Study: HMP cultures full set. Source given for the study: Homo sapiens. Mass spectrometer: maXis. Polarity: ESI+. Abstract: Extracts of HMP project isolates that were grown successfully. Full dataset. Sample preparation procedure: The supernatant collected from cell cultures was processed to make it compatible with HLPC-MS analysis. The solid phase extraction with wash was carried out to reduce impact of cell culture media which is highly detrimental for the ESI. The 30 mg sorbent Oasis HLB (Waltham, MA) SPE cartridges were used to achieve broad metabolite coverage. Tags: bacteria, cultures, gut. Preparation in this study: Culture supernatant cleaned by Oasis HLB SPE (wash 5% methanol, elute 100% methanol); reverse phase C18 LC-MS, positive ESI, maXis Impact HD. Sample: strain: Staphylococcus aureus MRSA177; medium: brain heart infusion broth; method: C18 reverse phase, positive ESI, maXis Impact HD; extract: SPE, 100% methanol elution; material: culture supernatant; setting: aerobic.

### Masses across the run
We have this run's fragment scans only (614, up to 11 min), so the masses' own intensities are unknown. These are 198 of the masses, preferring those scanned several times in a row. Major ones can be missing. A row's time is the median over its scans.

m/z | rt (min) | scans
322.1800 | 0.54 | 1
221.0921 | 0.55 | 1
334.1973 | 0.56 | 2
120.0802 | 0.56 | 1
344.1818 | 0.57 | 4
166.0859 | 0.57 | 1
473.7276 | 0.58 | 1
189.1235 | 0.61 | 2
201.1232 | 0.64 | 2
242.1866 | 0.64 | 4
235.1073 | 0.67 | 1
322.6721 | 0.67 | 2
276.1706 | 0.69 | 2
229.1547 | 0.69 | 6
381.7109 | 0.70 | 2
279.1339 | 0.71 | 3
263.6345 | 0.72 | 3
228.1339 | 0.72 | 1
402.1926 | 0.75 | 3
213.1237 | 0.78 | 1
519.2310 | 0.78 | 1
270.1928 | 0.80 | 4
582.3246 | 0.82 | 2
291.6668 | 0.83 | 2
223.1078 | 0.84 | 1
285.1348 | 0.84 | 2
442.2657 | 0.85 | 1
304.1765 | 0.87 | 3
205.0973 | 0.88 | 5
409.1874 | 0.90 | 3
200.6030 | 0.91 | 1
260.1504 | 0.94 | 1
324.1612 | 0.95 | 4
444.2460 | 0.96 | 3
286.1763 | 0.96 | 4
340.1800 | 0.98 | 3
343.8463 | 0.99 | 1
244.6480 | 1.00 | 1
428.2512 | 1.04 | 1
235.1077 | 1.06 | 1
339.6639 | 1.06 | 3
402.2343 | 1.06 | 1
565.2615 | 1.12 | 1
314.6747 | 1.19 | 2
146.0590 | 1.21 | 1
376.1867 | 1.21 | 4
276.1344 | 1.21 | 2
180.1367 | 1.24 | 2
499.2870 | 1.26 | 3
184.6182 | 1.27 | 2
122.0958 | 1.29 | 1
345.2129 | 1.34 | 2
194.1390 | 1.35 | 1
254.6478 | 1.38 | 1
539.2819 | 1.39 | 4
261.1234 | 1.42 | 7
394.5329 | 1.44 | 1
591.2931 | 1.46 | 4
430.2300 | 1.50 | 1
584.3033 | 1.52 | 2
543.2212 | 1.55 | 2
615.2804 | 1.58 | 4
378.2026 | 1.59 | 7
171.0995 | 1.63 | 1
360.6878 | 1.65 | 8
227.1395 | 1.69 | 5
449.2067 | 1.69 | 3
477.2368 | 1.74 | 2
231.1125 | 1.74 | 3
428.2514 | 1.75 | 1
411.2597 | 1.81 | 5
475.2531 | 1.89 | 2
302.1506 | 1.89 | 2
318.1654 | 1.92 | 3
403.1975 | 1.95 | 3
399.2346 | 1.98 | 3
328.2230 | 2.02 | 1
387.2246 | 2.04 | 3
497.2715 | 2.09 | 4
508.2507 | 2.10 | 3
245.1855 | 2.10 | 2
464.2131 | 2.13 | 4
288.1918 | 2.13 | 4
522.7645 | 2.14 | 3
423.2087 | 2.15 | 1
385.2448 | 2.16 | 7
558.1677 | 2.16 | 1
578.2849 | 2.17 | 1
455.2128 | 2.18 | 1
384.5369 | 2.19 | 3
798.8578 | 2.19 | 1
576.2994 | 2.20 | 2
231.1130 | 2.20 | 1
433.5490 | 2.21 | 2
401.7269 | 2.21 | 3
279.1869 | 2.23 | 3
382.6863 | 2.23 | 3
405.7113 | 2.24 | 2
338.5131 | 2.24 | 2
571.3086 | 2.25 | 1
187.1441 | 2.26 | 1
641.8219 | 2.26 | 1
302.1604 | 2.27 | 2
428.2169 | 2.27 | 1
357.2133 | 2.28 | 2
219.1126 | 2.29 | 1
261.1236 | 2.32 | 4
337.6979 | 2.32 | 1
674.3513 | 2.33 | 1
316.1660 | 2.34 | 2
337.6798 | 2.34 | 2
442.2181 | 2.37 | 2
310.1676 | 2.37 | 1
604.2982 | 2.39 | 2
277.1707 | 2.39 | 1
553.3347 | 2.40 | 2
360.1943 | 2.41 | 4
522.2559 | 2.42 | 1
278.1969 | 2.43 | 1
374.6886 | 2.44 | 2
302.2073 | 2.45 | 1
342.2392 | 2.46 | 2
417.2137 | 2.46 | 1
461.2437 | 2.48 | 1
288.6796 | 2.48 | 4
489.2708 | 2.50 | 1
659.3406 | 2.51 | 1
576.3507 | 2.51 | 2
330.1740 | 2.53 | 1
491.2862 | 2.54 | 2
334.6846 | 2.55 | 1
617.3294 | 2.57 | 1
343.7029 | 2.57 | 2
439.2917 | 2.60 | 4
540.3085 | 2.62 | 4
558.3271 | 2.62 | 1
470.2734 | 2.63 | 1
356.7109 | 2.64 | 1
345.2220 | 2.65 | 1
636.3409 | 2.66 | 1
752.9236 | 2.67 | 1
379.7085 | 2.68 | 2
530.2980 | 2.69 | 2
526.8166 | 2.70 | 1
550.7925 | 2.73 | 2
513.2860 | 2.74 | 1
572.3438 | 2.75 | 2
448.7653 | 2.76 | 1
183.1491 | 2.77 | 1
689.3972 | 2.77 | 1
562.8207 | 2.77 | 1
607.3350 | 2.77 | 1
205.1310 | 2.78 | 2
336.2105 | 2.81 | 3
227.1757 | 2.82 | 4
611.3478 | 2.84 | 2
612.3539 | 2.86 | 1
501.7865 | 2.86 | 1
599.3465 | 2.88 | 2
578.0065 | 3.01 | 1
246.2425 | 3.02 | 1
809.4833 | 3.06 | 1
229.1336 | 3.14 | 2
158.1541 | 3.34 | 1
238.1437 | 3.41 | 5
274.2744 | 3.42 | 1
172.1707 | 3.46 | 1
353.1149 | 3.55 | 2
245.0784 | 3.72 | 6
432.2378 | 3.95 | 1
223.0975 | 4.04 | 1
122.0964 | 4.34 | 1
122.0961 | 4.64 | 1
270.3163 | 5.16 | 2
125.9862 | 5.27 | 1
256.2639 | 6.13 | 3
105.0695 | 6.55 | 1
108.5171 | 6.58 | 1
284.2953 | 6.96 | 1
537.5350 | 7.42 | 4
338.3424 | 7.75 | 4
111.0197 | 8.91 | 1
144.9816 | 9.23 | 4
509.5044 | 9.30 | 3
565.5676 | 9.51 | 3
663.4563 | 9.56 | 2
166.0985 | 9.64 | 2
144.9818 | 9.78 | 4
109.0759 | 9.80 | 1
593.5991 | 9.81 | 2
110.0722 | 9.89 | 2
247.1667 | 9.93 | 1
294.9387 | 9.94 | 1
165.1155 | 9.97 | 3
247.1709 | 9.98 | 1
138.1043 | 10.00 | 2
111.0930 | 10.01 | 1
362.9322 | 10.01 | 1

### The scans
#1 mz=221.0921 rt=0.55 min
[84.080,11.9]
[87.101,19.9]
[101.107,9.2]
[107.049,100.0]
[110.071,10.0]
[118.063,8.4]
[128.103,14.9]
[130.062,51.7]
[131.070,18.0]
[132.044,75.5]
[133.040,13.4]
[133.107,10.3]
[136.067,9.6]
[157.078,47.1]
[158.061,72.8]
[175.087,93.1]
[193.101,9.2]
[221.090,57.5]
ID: Precursor loses CH2O2 to 175.087. Fragments: 175.087 C10H11N2O+, 158.061 C10H8NO+, 132.044 C8H6NO+, 107.049 C7H7O+. [M+H]+ of C11H12N2O3; best candidate, uncertain: Oxindolylalanine, NC(CC1C(=O)Nc2ccccc21)C(=O)O. Confidence 0.52.
Candidates for C11H12N2O3 [M+H]+, with the chance of each: Oxindolylalanine, NC(CC1C(=O)Nc2ccccc21)C(=O)O, p=0.52; something else, p=0.48

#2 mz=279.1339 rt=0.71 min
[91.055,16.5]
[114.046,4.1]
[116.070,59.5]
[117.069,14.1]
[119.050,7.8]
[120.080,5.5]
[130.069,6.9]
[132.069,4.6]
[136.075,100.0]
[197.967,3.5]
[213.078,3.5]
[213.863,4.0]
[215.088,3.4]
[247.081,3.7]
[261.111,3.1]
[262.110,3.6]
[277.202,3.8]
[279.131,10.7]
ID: Assigned product ions: 136.075 C8H10NO+, 117.069 C9H9+, 116.070 C5H10NO2+, 91.055 C7H7+. [M+H]+ of C14H18N2O4. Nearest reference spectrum tyrosyl-proline, NC(Cc1ccc(O)cc1)C(=O)N1CCCC1C(=O)O; the fit is partial, so an isomer is as likely.

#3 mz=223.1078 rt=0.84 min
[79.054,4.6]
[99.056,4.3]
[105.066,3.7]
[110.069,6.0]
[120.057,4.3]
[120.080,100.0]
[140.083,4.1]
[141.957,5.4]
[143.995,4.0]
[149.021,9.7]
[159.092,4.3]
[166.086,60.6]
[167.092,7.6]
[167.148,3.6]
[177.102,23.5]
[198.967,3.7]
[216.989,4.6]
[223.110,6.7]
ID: Neutral losses: CH2O2 (formic acid (or H2O + CO)) to 177.102. [M+H]+ of C11H14N2O3. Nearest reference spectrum Glycyl-L-phenylalanine, NCC(=O)NC(Cc1ccccc1)C(=O)O; the fit is partial, so an isomer is as likely.

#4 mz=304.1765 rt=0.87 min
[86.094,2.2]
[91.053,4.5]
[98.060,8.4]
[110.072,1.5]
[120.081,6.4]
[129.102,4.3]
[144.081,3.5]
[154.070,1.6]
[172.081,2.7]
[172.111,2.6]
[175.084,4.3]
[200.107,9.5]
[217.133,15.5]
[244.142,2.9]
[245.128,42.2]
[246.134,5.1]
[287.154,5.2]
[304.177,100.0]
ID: Likely N=C(N)NCCCC1NC(=O)C(Cc2ccccc2)NC1=O or a close isomer (C15H21N5O2, [M+H]+). Confidence 0.73.

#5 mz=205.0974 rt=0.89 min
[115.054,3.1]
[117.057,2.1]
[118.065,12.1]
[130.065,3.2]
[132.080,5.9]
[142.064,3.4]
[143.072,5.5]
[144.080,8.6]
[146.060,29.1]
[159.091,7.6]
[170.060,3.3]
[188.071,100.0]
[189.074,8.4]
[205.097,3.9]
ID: The precursor loses H3N (ammonia) to 188.071, CH2O2 (formic acid (or H2O + CO)) to 159.091. Marker ions: 159.091 tryptophan immonium. Putatively Tryptophan (C11H12N2O2, [M+H]+): NC(Cc1c[nH]c2ccccc12)C(=O)O Ambiguous: O=C(O)CNCc1c[nH]c2ccccc12 fits too.

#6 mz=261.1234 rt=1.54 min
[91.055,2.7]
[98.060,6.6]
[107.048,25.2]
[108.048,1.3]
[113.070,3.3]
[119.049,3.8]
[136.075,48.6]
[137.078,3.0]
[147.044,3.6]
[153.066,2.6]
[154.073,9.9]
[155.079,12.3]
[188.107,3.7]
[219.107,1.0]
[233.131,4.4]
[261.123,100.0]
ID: Assigned product ions: 136.075 C8H10NO+, 107.048 C7H7O+. cyclo(tyrosyl-prolyl), C14H16N2O3, [M+H]+, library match (level 2). SMILES O=C1C(Cc2ccc(O)cc2)N=C(O)C2CCCN12

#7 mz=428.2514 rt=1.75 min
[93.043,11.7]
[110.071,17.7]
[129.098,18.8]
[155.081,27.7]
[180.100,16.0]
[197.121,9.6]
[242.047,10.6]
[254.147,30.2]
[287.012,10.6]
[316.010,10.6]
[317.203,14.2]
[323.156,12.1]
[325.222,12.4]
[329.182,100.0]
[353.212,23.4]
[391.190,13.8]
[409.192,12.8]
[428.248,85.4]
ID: Assigned product ions: 325.222 C16H29N4O3+, 155.081 C7H11N2O2+, 110.071 C5H8N3+, 93.043 C5H5N2+. Likely CC(C)C(N)C(=O)N1CCCC1C(=O)NCC(=O)NC(C(=O)NCC(=O)O)C(C)C or a close isomer (C19H33N5O6, [M+H]+). Confidence 0.71.

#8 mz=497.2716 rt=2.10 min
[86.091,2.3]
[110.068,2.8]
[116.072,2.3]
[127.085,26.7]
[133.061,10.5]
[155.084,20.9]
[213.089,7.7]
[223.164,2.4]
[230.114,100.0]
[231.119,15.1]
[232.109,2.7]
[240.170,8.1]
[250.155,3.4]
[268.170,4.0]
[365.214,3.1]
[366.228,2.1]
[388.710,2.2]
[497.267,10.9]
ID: Fragment formulas: 230.114 C9H16N3O4+, 155.084 C12H11+, 133.061 C4H9N2O3+, 127.085 C6H11N2O+. Tentatively CCC(C)C(NC(=O)C1CCCN1C(=O)CN)C(=O)N1CCCC1C(=O)NC(CC(N)=O)C(=O)O or a related isomer (C22H36N6O7, [M+H]+). Confidence 0.52. Class: Polypeptides.

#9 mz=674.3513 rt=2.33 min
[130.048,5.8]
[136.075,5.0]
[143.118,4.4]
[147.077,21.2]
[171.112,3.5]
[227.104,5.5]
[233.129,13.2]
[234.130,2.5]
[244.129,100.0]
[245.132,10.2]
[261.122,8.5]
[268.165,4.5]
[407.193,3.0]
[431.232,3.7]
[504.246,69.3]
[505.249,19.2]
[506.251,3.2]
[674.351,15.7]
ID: Fragments: 261.122 C14H17N2O3+, 233.129 C13H17N2O2+, 227.104 C11H11N6+, 147.077 C5H11N2O3+. Tentatively CC(N)C(=O)NC(C(=O)N1CCCC1C(=O)NC(Cc1ccc(O)cc1)C(=O)N1CCCC1C(=O)NC(CCC(N)=O)C(=O)O)C(C)C or a related isomer (C32H47N7O9, [M+H]+). Confidence 0.51.

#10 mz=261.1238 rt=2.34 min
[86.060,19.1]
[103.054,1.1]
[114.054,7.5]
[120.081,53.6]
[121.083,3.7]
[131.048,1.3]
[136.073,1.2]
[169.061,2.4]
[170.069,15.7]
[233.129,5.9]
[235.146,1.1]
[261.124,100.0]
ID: Fragment formulas: 233.129 C13H17N2O2+, 114.054 C5H8NO2+. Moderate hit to cyclo(Phe-4-Hyp), O=C1NC(Cc2ccccc2)C(=O)N2CC(O)CC12; C14H16N2O3 as [M+H]+. The formula is firmer than the structure.

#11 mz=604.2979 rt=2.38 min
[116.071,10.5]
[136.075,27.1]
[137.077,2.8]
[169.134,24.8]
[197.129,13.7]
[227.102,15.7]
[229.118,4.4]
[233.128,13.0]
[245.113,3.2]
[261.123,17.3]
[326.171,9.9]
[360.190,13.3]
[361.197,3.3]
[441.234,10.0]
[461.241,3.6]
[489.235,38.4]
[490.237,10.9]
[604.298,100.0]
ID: Assigned product ions: 489.235 C24H33N4O7+, 169.134 C9H17N2O+, 136.075 C8H10NO+. Likely beta-casochemotide-1, CC(C)C(NC(=O)C1CCCN1C(=O)C(N)Cc1ccc(O)cc1)C(=O)NC(CCC(=O)O)C(=O)N1CCCC1C(=O)O or a close isomer (C29H41N5O9, [M+H]+). Confidence 0.78.

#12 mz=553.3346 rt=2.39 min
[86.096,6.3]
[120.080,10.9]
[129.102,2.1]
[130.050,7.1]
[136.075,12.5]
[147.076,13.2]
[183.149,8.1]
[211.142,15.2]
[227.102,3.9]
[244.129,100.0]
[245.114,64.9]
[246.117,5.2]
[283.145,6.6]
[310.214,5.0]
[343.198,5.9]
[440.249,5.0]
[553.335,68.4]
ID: Fragments: 244.129 C10H18N3O4+, 211.142 C11H19N2O2+, 147.076 C5H11N2O3+, 136.075 C8H10NO+. Tentatively CC(C)CC(N)C(=O)N1CCCC1C(=O)NC(C(=O)N1CCCC1C(=O)NC(CCC(N)=O)C(=O)O)C(C)C or a related isomer (C26H44N6O7, [M+H]+). Confidence 0.58.

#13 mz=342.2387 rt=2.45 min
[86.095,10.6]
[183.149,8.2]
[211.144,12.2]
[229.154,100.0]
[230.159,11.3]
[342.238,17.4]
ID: Diagnostic: 86.095 leucine/isoleucine immonium. [M+H]+ of diprotin A (C17H31N3O4); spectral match. CCC(C)C(N)C(=O)N1CCCC1C(=O)NC(C(=O)O)C(C)CC No standard was run, so an isomer is possible.

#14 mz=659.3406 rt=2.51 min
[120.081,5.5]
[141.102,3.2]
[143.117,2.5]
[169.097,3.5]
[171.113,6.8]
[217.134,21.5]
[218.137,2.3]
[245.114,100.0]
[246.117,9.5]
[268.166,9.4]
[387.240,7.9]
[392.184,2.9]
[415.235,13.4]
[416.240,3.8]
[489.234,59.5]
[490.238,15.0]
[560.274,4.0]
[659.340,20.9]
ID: Assigned ions: 217.134 C13H17N2O+, 171.113 C8H15N2O2+. Likely CC(NC(=O)C(N)C(C)C)C(=O)N1CCCC1C(=O)NC(Cc1ccccc1)C(=O)N1CCCC1C(=O)NC(CCC(=O)O)C(=O)O or a close isomer (C32H46N6O9, [M+H]+). Confidence 0.79.

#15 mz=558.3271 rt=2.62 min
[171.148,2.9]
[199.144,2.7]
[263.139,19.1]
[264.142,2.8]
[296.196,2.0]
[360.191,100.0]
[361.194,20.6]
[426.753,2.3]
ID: Peaks explained: 360.191 C19H26N3O4+, 263.139 C14H19N2O3+. Likely CC(C)C(N)C(=O)NC(C(=O)N1CCCC1C(=O)N1CCCC1C(=O)NC(Cc1ccccc1)C(=O)O)C(C)C or a close isomer (C29H43N5O6, [M+H]+). Confidence 0.78. Class: Polypeptides.

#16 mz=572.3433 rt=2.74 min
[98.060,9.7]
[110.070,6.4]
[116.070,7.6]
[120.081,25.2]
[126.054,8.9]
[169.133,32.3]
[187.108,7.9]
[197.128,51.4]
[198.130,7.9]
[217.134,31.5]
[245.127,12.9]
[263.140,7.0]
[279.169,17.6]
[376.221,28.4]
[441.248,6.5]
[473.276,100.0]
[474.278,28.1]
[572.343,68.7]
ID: Fragments: 473.276 C25H37N4O5+, 376.221 C20H30N3O4+, 279.169 C15H23N2O3+, 217.134 C13H17N2O+, 197.128 C10H17N2O2+, 169.133 C9H17N2O+. Tentatively CC(C)CC(NC(=O)C(Cc1ccccc1)NC(=O)C1CCCN1C(=O)C1CCCN1C(=O)C(N)C(C)C)C(=O)O or a related isomer (C30H45N5O6, [M+H]+). Confidence 0.55.

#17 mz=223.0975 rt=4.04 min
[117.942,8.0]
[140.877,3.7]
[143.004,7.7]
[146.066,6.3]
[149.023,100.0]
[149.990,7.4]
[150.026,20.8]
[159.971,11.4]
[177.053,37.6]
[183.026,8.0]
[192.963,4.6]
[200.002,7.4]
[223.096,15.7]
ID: Likely Diethyl phthalate, CCOC(=O)c1ccccc1C(=O)OCC (C12H14O4, [M+H]+). A better scan would help confirm this. Confidence 0.76.
Candidates for C12H14O4 [M+H]+, with the chance of each: Diethyl phthalate, CCOC(=O)c1ccccc1C(=O)OCC, p=0.76; something else, p=0.24

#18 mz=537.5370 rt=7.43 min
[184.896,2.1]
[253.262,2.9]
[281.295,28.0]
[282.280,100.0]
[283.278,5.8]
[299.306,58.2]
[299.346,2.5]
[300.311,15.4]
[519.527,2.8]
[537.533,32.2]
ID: Assigned ions: 299.306 C18H39N2O+, 282.280 C18H36NO+, 281.295 C18H37N2+. Tentatively N-[2-(hexadecanoylamino)ethyl]hexadecanamide, CCCCCCCCCCCCCCCC(=O)NCCNC(=O)CCCCCCCCCCCCCCC or a related isomer (C34H68N2O2, [M+H]+). Confidence 0.66.

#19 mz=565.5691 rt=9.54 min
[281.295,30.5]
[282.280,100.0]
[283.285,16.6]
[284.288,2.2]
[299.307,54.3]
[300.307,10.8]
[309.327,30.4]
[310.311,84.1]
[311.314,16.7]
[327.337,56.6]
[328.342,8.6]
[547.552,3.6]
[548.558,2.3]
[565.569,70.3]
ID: Assigned ions: 327.337 C20H43N2O+, 310.311 C20H40NO+, 299.307 C18H39N2O+, 282.280 C18H36NO+. Likely N-[2-(hexadecanoylamino)ethyl]octadecanamide, CCCCCCCCCCCCCCCCCC(=O)NCCNC(=O)CCCCCCCCCCCCCCC or a close isomer (C36H72N2O2, [M+H]+). Confidence 0.73. Class: Fatty Acyls.

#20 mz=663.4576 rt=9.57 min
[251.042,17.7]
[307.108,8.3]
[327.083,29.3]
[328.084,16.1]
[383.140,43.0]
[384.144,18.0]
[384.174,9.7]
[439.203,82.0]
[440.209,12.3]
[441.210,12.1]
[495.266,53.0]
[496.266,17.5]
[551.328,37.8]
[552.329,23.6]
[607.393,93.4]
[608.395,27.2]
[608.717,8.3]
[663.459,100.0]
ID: Level 3: C42H63O4P | [M+H]+ | Tris(2,4-di-tert-butylphenyl)phosphate or isomer | CC(C)(C)c1ccc(OP(=O)(Oc2ccc(C(C)(C)C)cc2C(C)(C)C)Oc2ccc(C(C)(C)C)cc2C(C)(C)C)c(C(C)(C)C)c1

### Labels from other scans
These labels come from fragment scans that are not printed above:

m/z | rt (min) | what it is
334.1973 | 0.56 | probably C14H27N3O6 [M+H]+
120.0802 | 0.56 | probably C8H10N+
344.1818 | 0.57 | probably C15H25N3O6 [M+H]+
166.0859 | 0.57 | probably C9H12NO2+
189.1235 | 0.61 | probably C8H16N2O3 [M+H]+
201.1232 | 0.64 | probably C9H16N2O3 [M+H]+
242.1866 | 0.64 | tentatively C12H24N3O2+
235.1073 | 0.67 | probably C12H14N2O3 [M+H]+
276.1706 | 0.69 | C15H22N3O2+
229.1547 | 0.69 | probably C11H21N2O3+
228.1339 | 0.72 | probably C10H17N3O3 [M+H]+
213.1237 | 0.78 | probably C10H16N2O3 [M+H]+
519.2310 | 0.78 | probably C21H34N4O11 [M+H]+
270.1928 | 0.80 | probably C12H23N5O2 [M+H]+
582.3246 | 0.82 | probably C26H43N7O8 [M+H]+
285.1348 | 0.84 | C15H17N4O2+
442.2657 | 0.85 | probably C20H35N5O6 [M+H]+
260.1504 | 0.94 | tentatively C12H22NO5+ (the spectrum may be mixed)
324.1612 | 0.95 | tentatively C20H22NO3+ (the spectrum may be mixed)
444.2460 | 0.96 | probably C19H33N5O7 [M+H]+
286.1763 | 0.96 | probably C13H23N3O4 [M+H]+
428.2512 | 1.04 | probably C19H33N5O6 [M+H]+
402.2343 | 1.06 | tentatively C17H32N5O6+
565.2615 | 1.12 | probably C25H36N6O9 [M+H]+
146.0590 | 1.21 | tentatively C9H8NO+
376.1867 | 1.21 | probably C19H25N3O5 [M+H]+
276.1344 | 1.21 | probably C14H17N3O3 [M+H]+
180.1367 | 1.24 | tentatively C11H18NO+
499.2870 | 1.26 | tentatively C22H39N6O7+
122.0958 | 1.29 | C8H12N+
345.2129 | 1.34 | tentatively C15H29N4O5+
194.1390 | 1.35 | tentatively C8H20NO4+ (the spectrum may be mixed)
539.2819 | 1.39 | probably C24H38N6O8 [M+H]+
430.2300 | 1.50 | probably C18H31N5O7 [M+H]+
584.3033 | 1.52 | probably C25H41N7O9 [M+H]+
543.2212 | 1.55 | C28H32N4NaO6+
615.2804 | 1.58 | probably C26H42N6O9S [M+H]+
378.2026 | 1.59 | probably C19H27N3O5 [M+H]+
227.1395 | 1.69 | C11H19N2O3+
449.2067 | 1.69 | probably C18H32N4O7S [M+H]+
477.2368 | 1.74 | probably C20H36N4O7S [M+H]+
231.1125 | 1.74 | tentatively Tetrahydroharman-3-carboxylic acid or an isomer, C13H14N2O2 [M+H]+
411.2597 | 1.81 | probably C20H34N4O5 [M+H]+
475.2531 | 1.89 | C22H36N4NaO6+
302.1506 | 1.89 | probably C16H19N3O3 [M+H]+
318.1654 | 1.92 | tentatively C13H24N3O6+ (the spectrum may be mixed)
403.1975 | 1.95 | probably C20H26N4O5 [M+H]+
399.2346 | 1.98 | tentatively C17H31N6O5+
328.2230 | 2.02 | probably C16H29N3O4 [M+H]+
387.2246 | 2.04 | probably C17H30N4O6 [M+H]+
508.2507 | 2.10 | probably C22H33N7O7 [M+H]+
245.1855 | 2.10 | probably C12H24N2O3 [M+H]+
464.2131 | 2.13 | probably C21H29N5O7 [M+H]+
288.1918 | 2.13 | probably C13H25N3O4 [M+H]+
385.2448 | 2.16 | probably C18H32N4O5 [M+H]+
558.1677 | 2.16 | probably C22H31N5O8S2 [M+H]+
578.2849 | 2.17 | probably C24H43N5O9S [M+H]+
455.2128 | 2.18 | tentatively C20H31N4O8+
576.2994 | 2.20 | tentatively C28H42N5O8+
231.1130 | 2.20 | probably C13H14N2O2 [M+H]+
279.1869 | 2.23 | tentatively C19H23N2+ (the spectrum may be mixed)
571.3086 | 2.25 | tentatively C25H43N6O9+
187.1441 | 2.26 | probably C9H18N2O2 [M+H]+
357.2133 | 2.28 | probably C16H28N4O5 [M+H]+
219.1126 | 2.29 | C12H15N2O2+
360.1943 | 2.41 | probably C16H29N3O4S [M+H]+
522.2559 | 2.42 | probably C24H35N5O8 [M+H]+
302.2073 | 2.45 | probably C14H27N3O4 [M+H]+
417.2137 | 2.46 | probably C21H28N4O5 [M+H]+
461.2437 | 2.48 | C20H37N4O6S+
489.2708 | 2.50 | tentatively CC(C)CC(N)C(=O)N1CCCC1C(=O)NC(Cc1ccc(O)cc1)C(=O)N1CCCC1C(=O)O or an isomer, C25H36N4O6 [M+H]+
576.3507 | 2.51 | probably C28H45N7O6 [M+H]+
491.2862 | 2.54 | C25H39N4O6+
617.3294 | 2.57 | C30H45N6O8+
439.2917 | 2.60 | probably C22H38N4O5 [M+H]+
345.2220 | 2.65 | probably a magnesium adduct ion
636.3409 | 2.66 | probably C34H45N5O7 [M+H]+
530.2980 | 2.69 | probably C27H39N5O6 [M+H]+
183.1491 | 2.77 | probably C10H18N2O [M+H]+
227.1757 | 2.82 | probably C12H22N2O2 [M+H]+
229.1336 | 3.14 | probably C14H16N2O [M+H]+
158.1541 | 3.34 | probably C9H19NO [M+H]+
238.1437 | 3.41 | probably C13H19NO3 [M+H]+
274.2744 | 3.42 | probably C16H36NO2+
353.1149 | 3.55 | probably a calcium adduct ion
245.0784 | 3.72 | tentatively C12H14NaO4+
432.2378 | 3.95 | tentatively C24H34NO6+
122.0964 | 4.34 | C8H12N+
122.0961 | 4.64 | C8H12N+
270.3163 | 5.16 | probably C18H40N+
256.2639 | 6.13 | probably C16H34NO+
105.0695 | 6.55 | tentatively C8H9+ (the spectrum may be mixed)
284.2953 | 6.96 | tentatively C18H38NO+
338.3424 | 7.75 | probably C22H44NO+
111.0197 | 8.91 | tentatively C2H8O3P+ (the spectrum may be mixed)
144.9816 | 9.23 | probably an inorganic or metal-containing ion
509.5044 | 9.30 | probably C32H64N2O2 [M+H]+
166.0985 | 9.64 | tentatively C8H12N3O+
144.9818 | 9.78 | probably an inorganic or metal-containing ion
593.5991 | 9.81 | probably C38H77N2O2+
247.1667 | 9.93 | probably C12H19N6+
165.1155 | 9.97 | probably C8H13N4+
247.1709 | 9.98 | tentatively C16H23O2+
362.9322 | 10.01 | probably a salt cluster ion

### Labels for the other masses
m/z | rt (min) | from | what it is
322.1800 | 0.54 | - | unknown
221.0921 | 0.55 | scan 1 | tentatively Oxindolylalanine, C11H12N2O3 [M+H]+
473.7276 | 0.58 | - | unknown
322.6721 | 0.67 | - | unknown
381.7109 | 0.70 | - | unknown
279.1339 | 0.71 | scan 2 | tentatively tyrosyl-proline or an isomer, C14H18N2O4 [M+H]+
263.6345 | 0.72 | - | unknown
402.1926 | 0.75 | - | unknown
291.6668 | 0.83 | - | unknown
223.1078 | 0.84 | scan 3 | tentatively Glycyl-L-phenylalanine or an isomer, C11H14N2O3 [M+H]+
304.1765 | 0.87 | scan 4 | likely N=C(N)NCCCC1NC(=O)C(Cc2ccccc2)NC1=O or an isomer, C15H21N5O2 [M+H]+
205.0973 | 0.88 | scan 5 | putatively Tryptophan or an isomer, C11H12N2O2 [M+H]+
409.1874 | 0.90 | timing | probably [2M+H]+ of the molecule that gives 205.0973 (putatively Tryptophan or an isomer)
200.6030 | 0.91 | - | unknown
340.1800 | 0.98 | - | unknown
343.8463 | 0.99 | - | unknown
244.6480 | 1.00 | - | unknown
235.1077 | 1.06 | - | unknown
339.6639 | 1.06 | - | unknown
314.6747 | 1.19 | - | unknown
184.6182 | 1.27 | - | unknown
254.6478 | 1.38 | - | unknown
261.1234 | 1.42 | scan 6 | putatively cyclo(tyrosyl-prolyl), C14H16N2O3 [M+H]+
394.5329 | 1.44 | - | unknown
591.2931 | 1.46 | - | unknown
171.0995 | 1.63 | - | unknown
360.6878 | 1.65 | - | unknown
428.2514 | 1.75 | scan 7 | likely CC(C)C(N)C(=O)N1CCCC1C(=O)NCC(=O)NC(C(=O)NCC(=O)O)C(C)C or an isomer, C19H33N5O6 [M+H]+
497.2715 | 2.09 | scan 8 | tentatively CCC(C)C(NC(=O)C1CCCN1C(=O)CN)C(=O)N1CCCC1C(=O)NC(CC(N)=O)C(=O)O or an isomer, C22H36N6O7 [M+H]+
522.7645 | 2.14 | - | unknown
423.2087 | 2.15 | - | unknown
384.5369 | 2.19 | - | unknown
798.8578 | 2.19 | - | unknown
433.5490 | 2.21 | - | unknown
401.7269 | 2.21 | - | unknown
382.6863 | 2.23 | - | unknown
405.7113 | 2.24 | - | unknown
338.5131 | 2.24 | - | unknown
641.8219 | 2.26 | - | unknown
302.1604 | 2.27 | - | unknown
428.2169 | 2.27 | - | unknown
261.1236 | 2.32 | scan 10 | tentatively cyclo(Phe-4-Hyp) or an isomer, C14H16N2O3 [M+H]+
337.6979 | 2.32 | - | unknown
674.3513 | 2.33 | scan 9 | tentatively CC(N)C(=O)NC(C(=O)N1CCCC1C(=O)NC(Cc1ccc(O)cc1)C(=O)N1CCCC1C(=O)NC(CCC(N)=O)C(=O)O)C(C)C or an isomer, C32H47N7O9 [M+H]+
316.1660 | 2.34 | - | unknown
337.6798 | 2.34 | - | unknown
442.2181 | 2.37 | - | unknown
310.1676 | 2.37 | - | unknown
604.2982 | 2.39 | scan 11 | likely beta-casochemotide-1 or an isomer, C29H41N5O9 [M+H]+
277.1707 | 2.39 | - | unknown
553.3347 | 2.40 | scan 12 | tentatively CC(C)CC(N)C(=O)N1CCCC1C(=O)NC(C(=O)N1CCCC1C(=O)NC(CCC(N)=O)C(=O)O)C(C)C or an isomer, C26H44N6O7 [M+H]+
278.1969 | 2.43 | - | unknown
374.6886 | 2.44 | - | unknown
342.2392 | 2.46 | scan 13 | putatively diprotin A or an isomer, C17H31N3O4 [M+H]+
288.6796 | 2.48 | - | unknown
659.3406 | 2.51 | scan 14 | likely CC(NC(=O)C(N)C(C)C)C(=O)N1CCCC1C(=O)NC(Cc1ccccc1)C(=O)N1CCCC1C(=O)NC(CCC(=O)O)C(=O)O or an isomer, C32H46N6O9 [M+H]+
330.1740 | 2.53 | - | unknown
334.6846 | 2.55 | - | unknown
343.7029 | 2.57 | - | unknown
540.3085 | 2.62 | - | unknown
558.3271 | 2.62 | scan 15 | likely CC(C)C(N)C(=O)NC(C(=O)N1CCCC1C(=O)N1CCCC1C(=O)NC(Cc1ccccc1)C(=O)O)C(C)C or an isomer, C29H43N5O6 [M+H]+
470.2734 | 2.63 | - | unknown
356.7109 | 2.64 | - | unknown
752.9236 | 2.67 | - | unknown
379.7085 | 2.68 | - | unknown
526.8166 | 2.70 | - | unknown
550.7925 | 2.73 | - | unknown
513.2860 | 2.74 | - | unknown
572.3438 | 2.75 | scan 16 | tentatively CC(C)CC(NC(=O)C(Cc1ccccc1)NC(=O)C1CCCN1C(=O)C1CCCN1C(=O)C(N)C(C)C)C(=O)O or an isomer, C30H45N5O6 [M+H]+
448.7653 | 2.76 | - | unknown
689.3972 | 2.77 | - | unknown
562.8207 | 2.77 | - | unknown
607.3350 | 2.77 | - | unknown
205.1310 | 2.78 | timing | probably [M+Na]+ of the molecule that gives 183.1491 (C10H18N2O)
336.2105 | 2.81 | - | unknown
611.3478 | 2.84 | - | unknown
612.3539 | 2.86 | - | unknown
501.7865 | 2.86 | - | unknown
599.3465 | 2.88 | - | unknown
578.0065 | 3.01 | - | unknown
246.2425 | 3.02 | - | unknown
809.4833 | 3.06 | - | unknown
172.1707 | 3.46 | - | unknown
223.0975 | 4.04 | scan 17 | likely Diethyl phthalate, C12H14O4 [M+H]+, usually a lab contaminant
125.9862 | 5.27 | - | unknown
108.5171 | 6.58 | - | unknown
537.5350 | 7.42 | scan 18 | tentatively N-[2-(hexadecanoylamino)ethyl]hexadecanamide or an isomer, C34H68N2O2 [M+H]+, usually a lab contaminant
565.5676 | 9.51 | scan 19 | likely N-[2-(hexadecanoylamino)ethyl]octadecanamide or an isomer, C36H72N2O2 [M+H]+, usually a lab contaminant
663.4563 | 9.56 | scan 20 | tentatively Tris(2,4-di-tert-butylphenyl)phosphate or an isomer, C42H63O4P [M+H]+, usually a lab contaminant
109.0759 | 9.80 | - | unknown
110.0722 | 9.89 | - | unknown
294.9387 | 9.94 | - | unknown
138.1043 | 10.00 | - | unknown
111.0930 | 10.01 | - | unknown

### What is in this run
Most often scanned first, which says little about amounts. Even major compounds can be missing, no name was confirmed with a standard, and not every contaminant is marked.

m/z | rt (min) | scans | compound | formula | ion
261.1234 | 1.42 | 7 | putatively cyclo(tyrosyl-prolyl) | C14H16N2O3 | [M+H]+
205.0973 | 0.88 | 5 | putatively Tryptophan or an isomer | C11H12N2O2 | [M+H]+
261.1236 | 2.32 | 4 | tentatively cyclo(Phe-4-Hyp) or an isomer | C14H16N2O3 | [M+H]+
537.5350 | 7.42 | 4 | tentatively N-[2-(hexadecanoylamino)ethyl]hexadecanamide or an isomer, usually a lab contaminant | C34H68N2O2 | [M+H]+
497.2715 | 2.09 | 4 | tentatively CCC(C)C(NC(=O)C1CCCN1C(=O)CN)C(=O)N1CCCC1C(=O)NC(CC(N)=O)C(=O)O or an isomer | C22H36N6O7 | [M+H]+
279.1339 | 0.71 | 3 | tentatively tyrosyl-proline or an isomer | C14H18N2O4 | [M+H]+
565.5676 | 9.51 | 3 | likely N-[2-(hexadecanoylamino)ethyl]octadecanamide or an isomer, usually a lab contaminant | C36H72N2O2 | [M+H]+
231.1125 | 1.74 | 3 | tentatively Tetrahydroharman-3-carboxylic acid or an isomer | C13H14N2O2 | [M+H]+
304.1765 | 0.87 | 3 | likely N=C(N)NCCCC1NC(=O)C(Cc2ccccc2)NC1=O or an isomer | C15H21N5O2 | [M+H]+
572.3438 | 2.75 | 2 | tentatively CC(C)CC(NC(=O)C(Cc1ccccc1)NC(=O)C1CCCN1C(=O)C1CCCN1C(=O)C(N)C(C)C)C(=O)O or an isomer | C30H45N5O6 | [M+H]+
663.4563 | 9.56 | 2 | tentatively Tris(2,4-di-tert-butylphenyl)phosphate or an isomer, usually a lab contaminant | C42H63O4P | [M+H]+
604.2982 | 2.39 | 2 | likely beta-casochemotide-1 or an isomer | C29H41N5O9 | [M+H]+
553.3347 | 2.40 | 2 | tentatively CC(C)CC(N)C(=O)N1CCCC1C(=O)NC(C(=O)N1CCCC1C(=O)NC(CCC(N)=O)C(=O)O)C(C)C or an isomer | C26H44N6O7 | [M+H]+
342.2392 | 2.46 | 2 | putatively diprotin A or an isomer | C17H31N3O4 | [M+H]+
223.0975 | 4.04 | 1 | likely Diethyl phthalate, usually a lab contaminant | C12H14O4 | [M+H]+
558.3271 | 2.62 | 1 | likely CC(C)C(N)C(=O)NC(C(=O)N1CCCC1C(=O)N1CCCC1C(=O)NC(Cc1ccccc1)C(=O)O)C(C)C or an isomer | C29H43N5O6 | [M+H]+
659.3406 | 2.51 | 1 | likely CC(NC(=O)C(N)C(C)C)C(=O)N1CCCC1C(=O)NC(Cc1ccccc1)C(=O)N1CCCC1C(=O)NC(CCC(=O)O)C(=O)O or an isomer | C32H46N6O9 | [M+H]+
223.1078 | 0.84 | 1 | tentatively Glycyl-L-phenylalanine or an isomer | C11H14N2O3 | [M+H]+
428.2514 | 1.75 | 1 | likely CC(C)C(N)C(=O)N1CCCC1C(=O)NCC(=O)NC(C(=O)NCC(=O)O)C(C)C or an isomer | C19H33N5O6 | [M+H]+
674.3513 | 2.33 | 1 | tentatively CC(N)C(=O)NC(C(=O)N1CCCC1C(=O)NC(Cc1ccc(O)cc1)C(=O)N1CCCC1C(=O)NC(CCC(N)=O)C(=O)O)C(C)C or an isomer | C32H47N7O9 | [M+H]+
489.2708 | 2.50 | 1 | tentatively CC(C)CC(N)C(=O)N1CCCC1C(=O)NC(Cc1ccc(O)cc1)C(=O)N1CCCC1C(=O)O or an isomer | C25H36N4O6 | [M+H]+
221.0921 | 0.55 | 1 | tentatively Oxindolylalanine | C11H12N2O3 | [M+H]+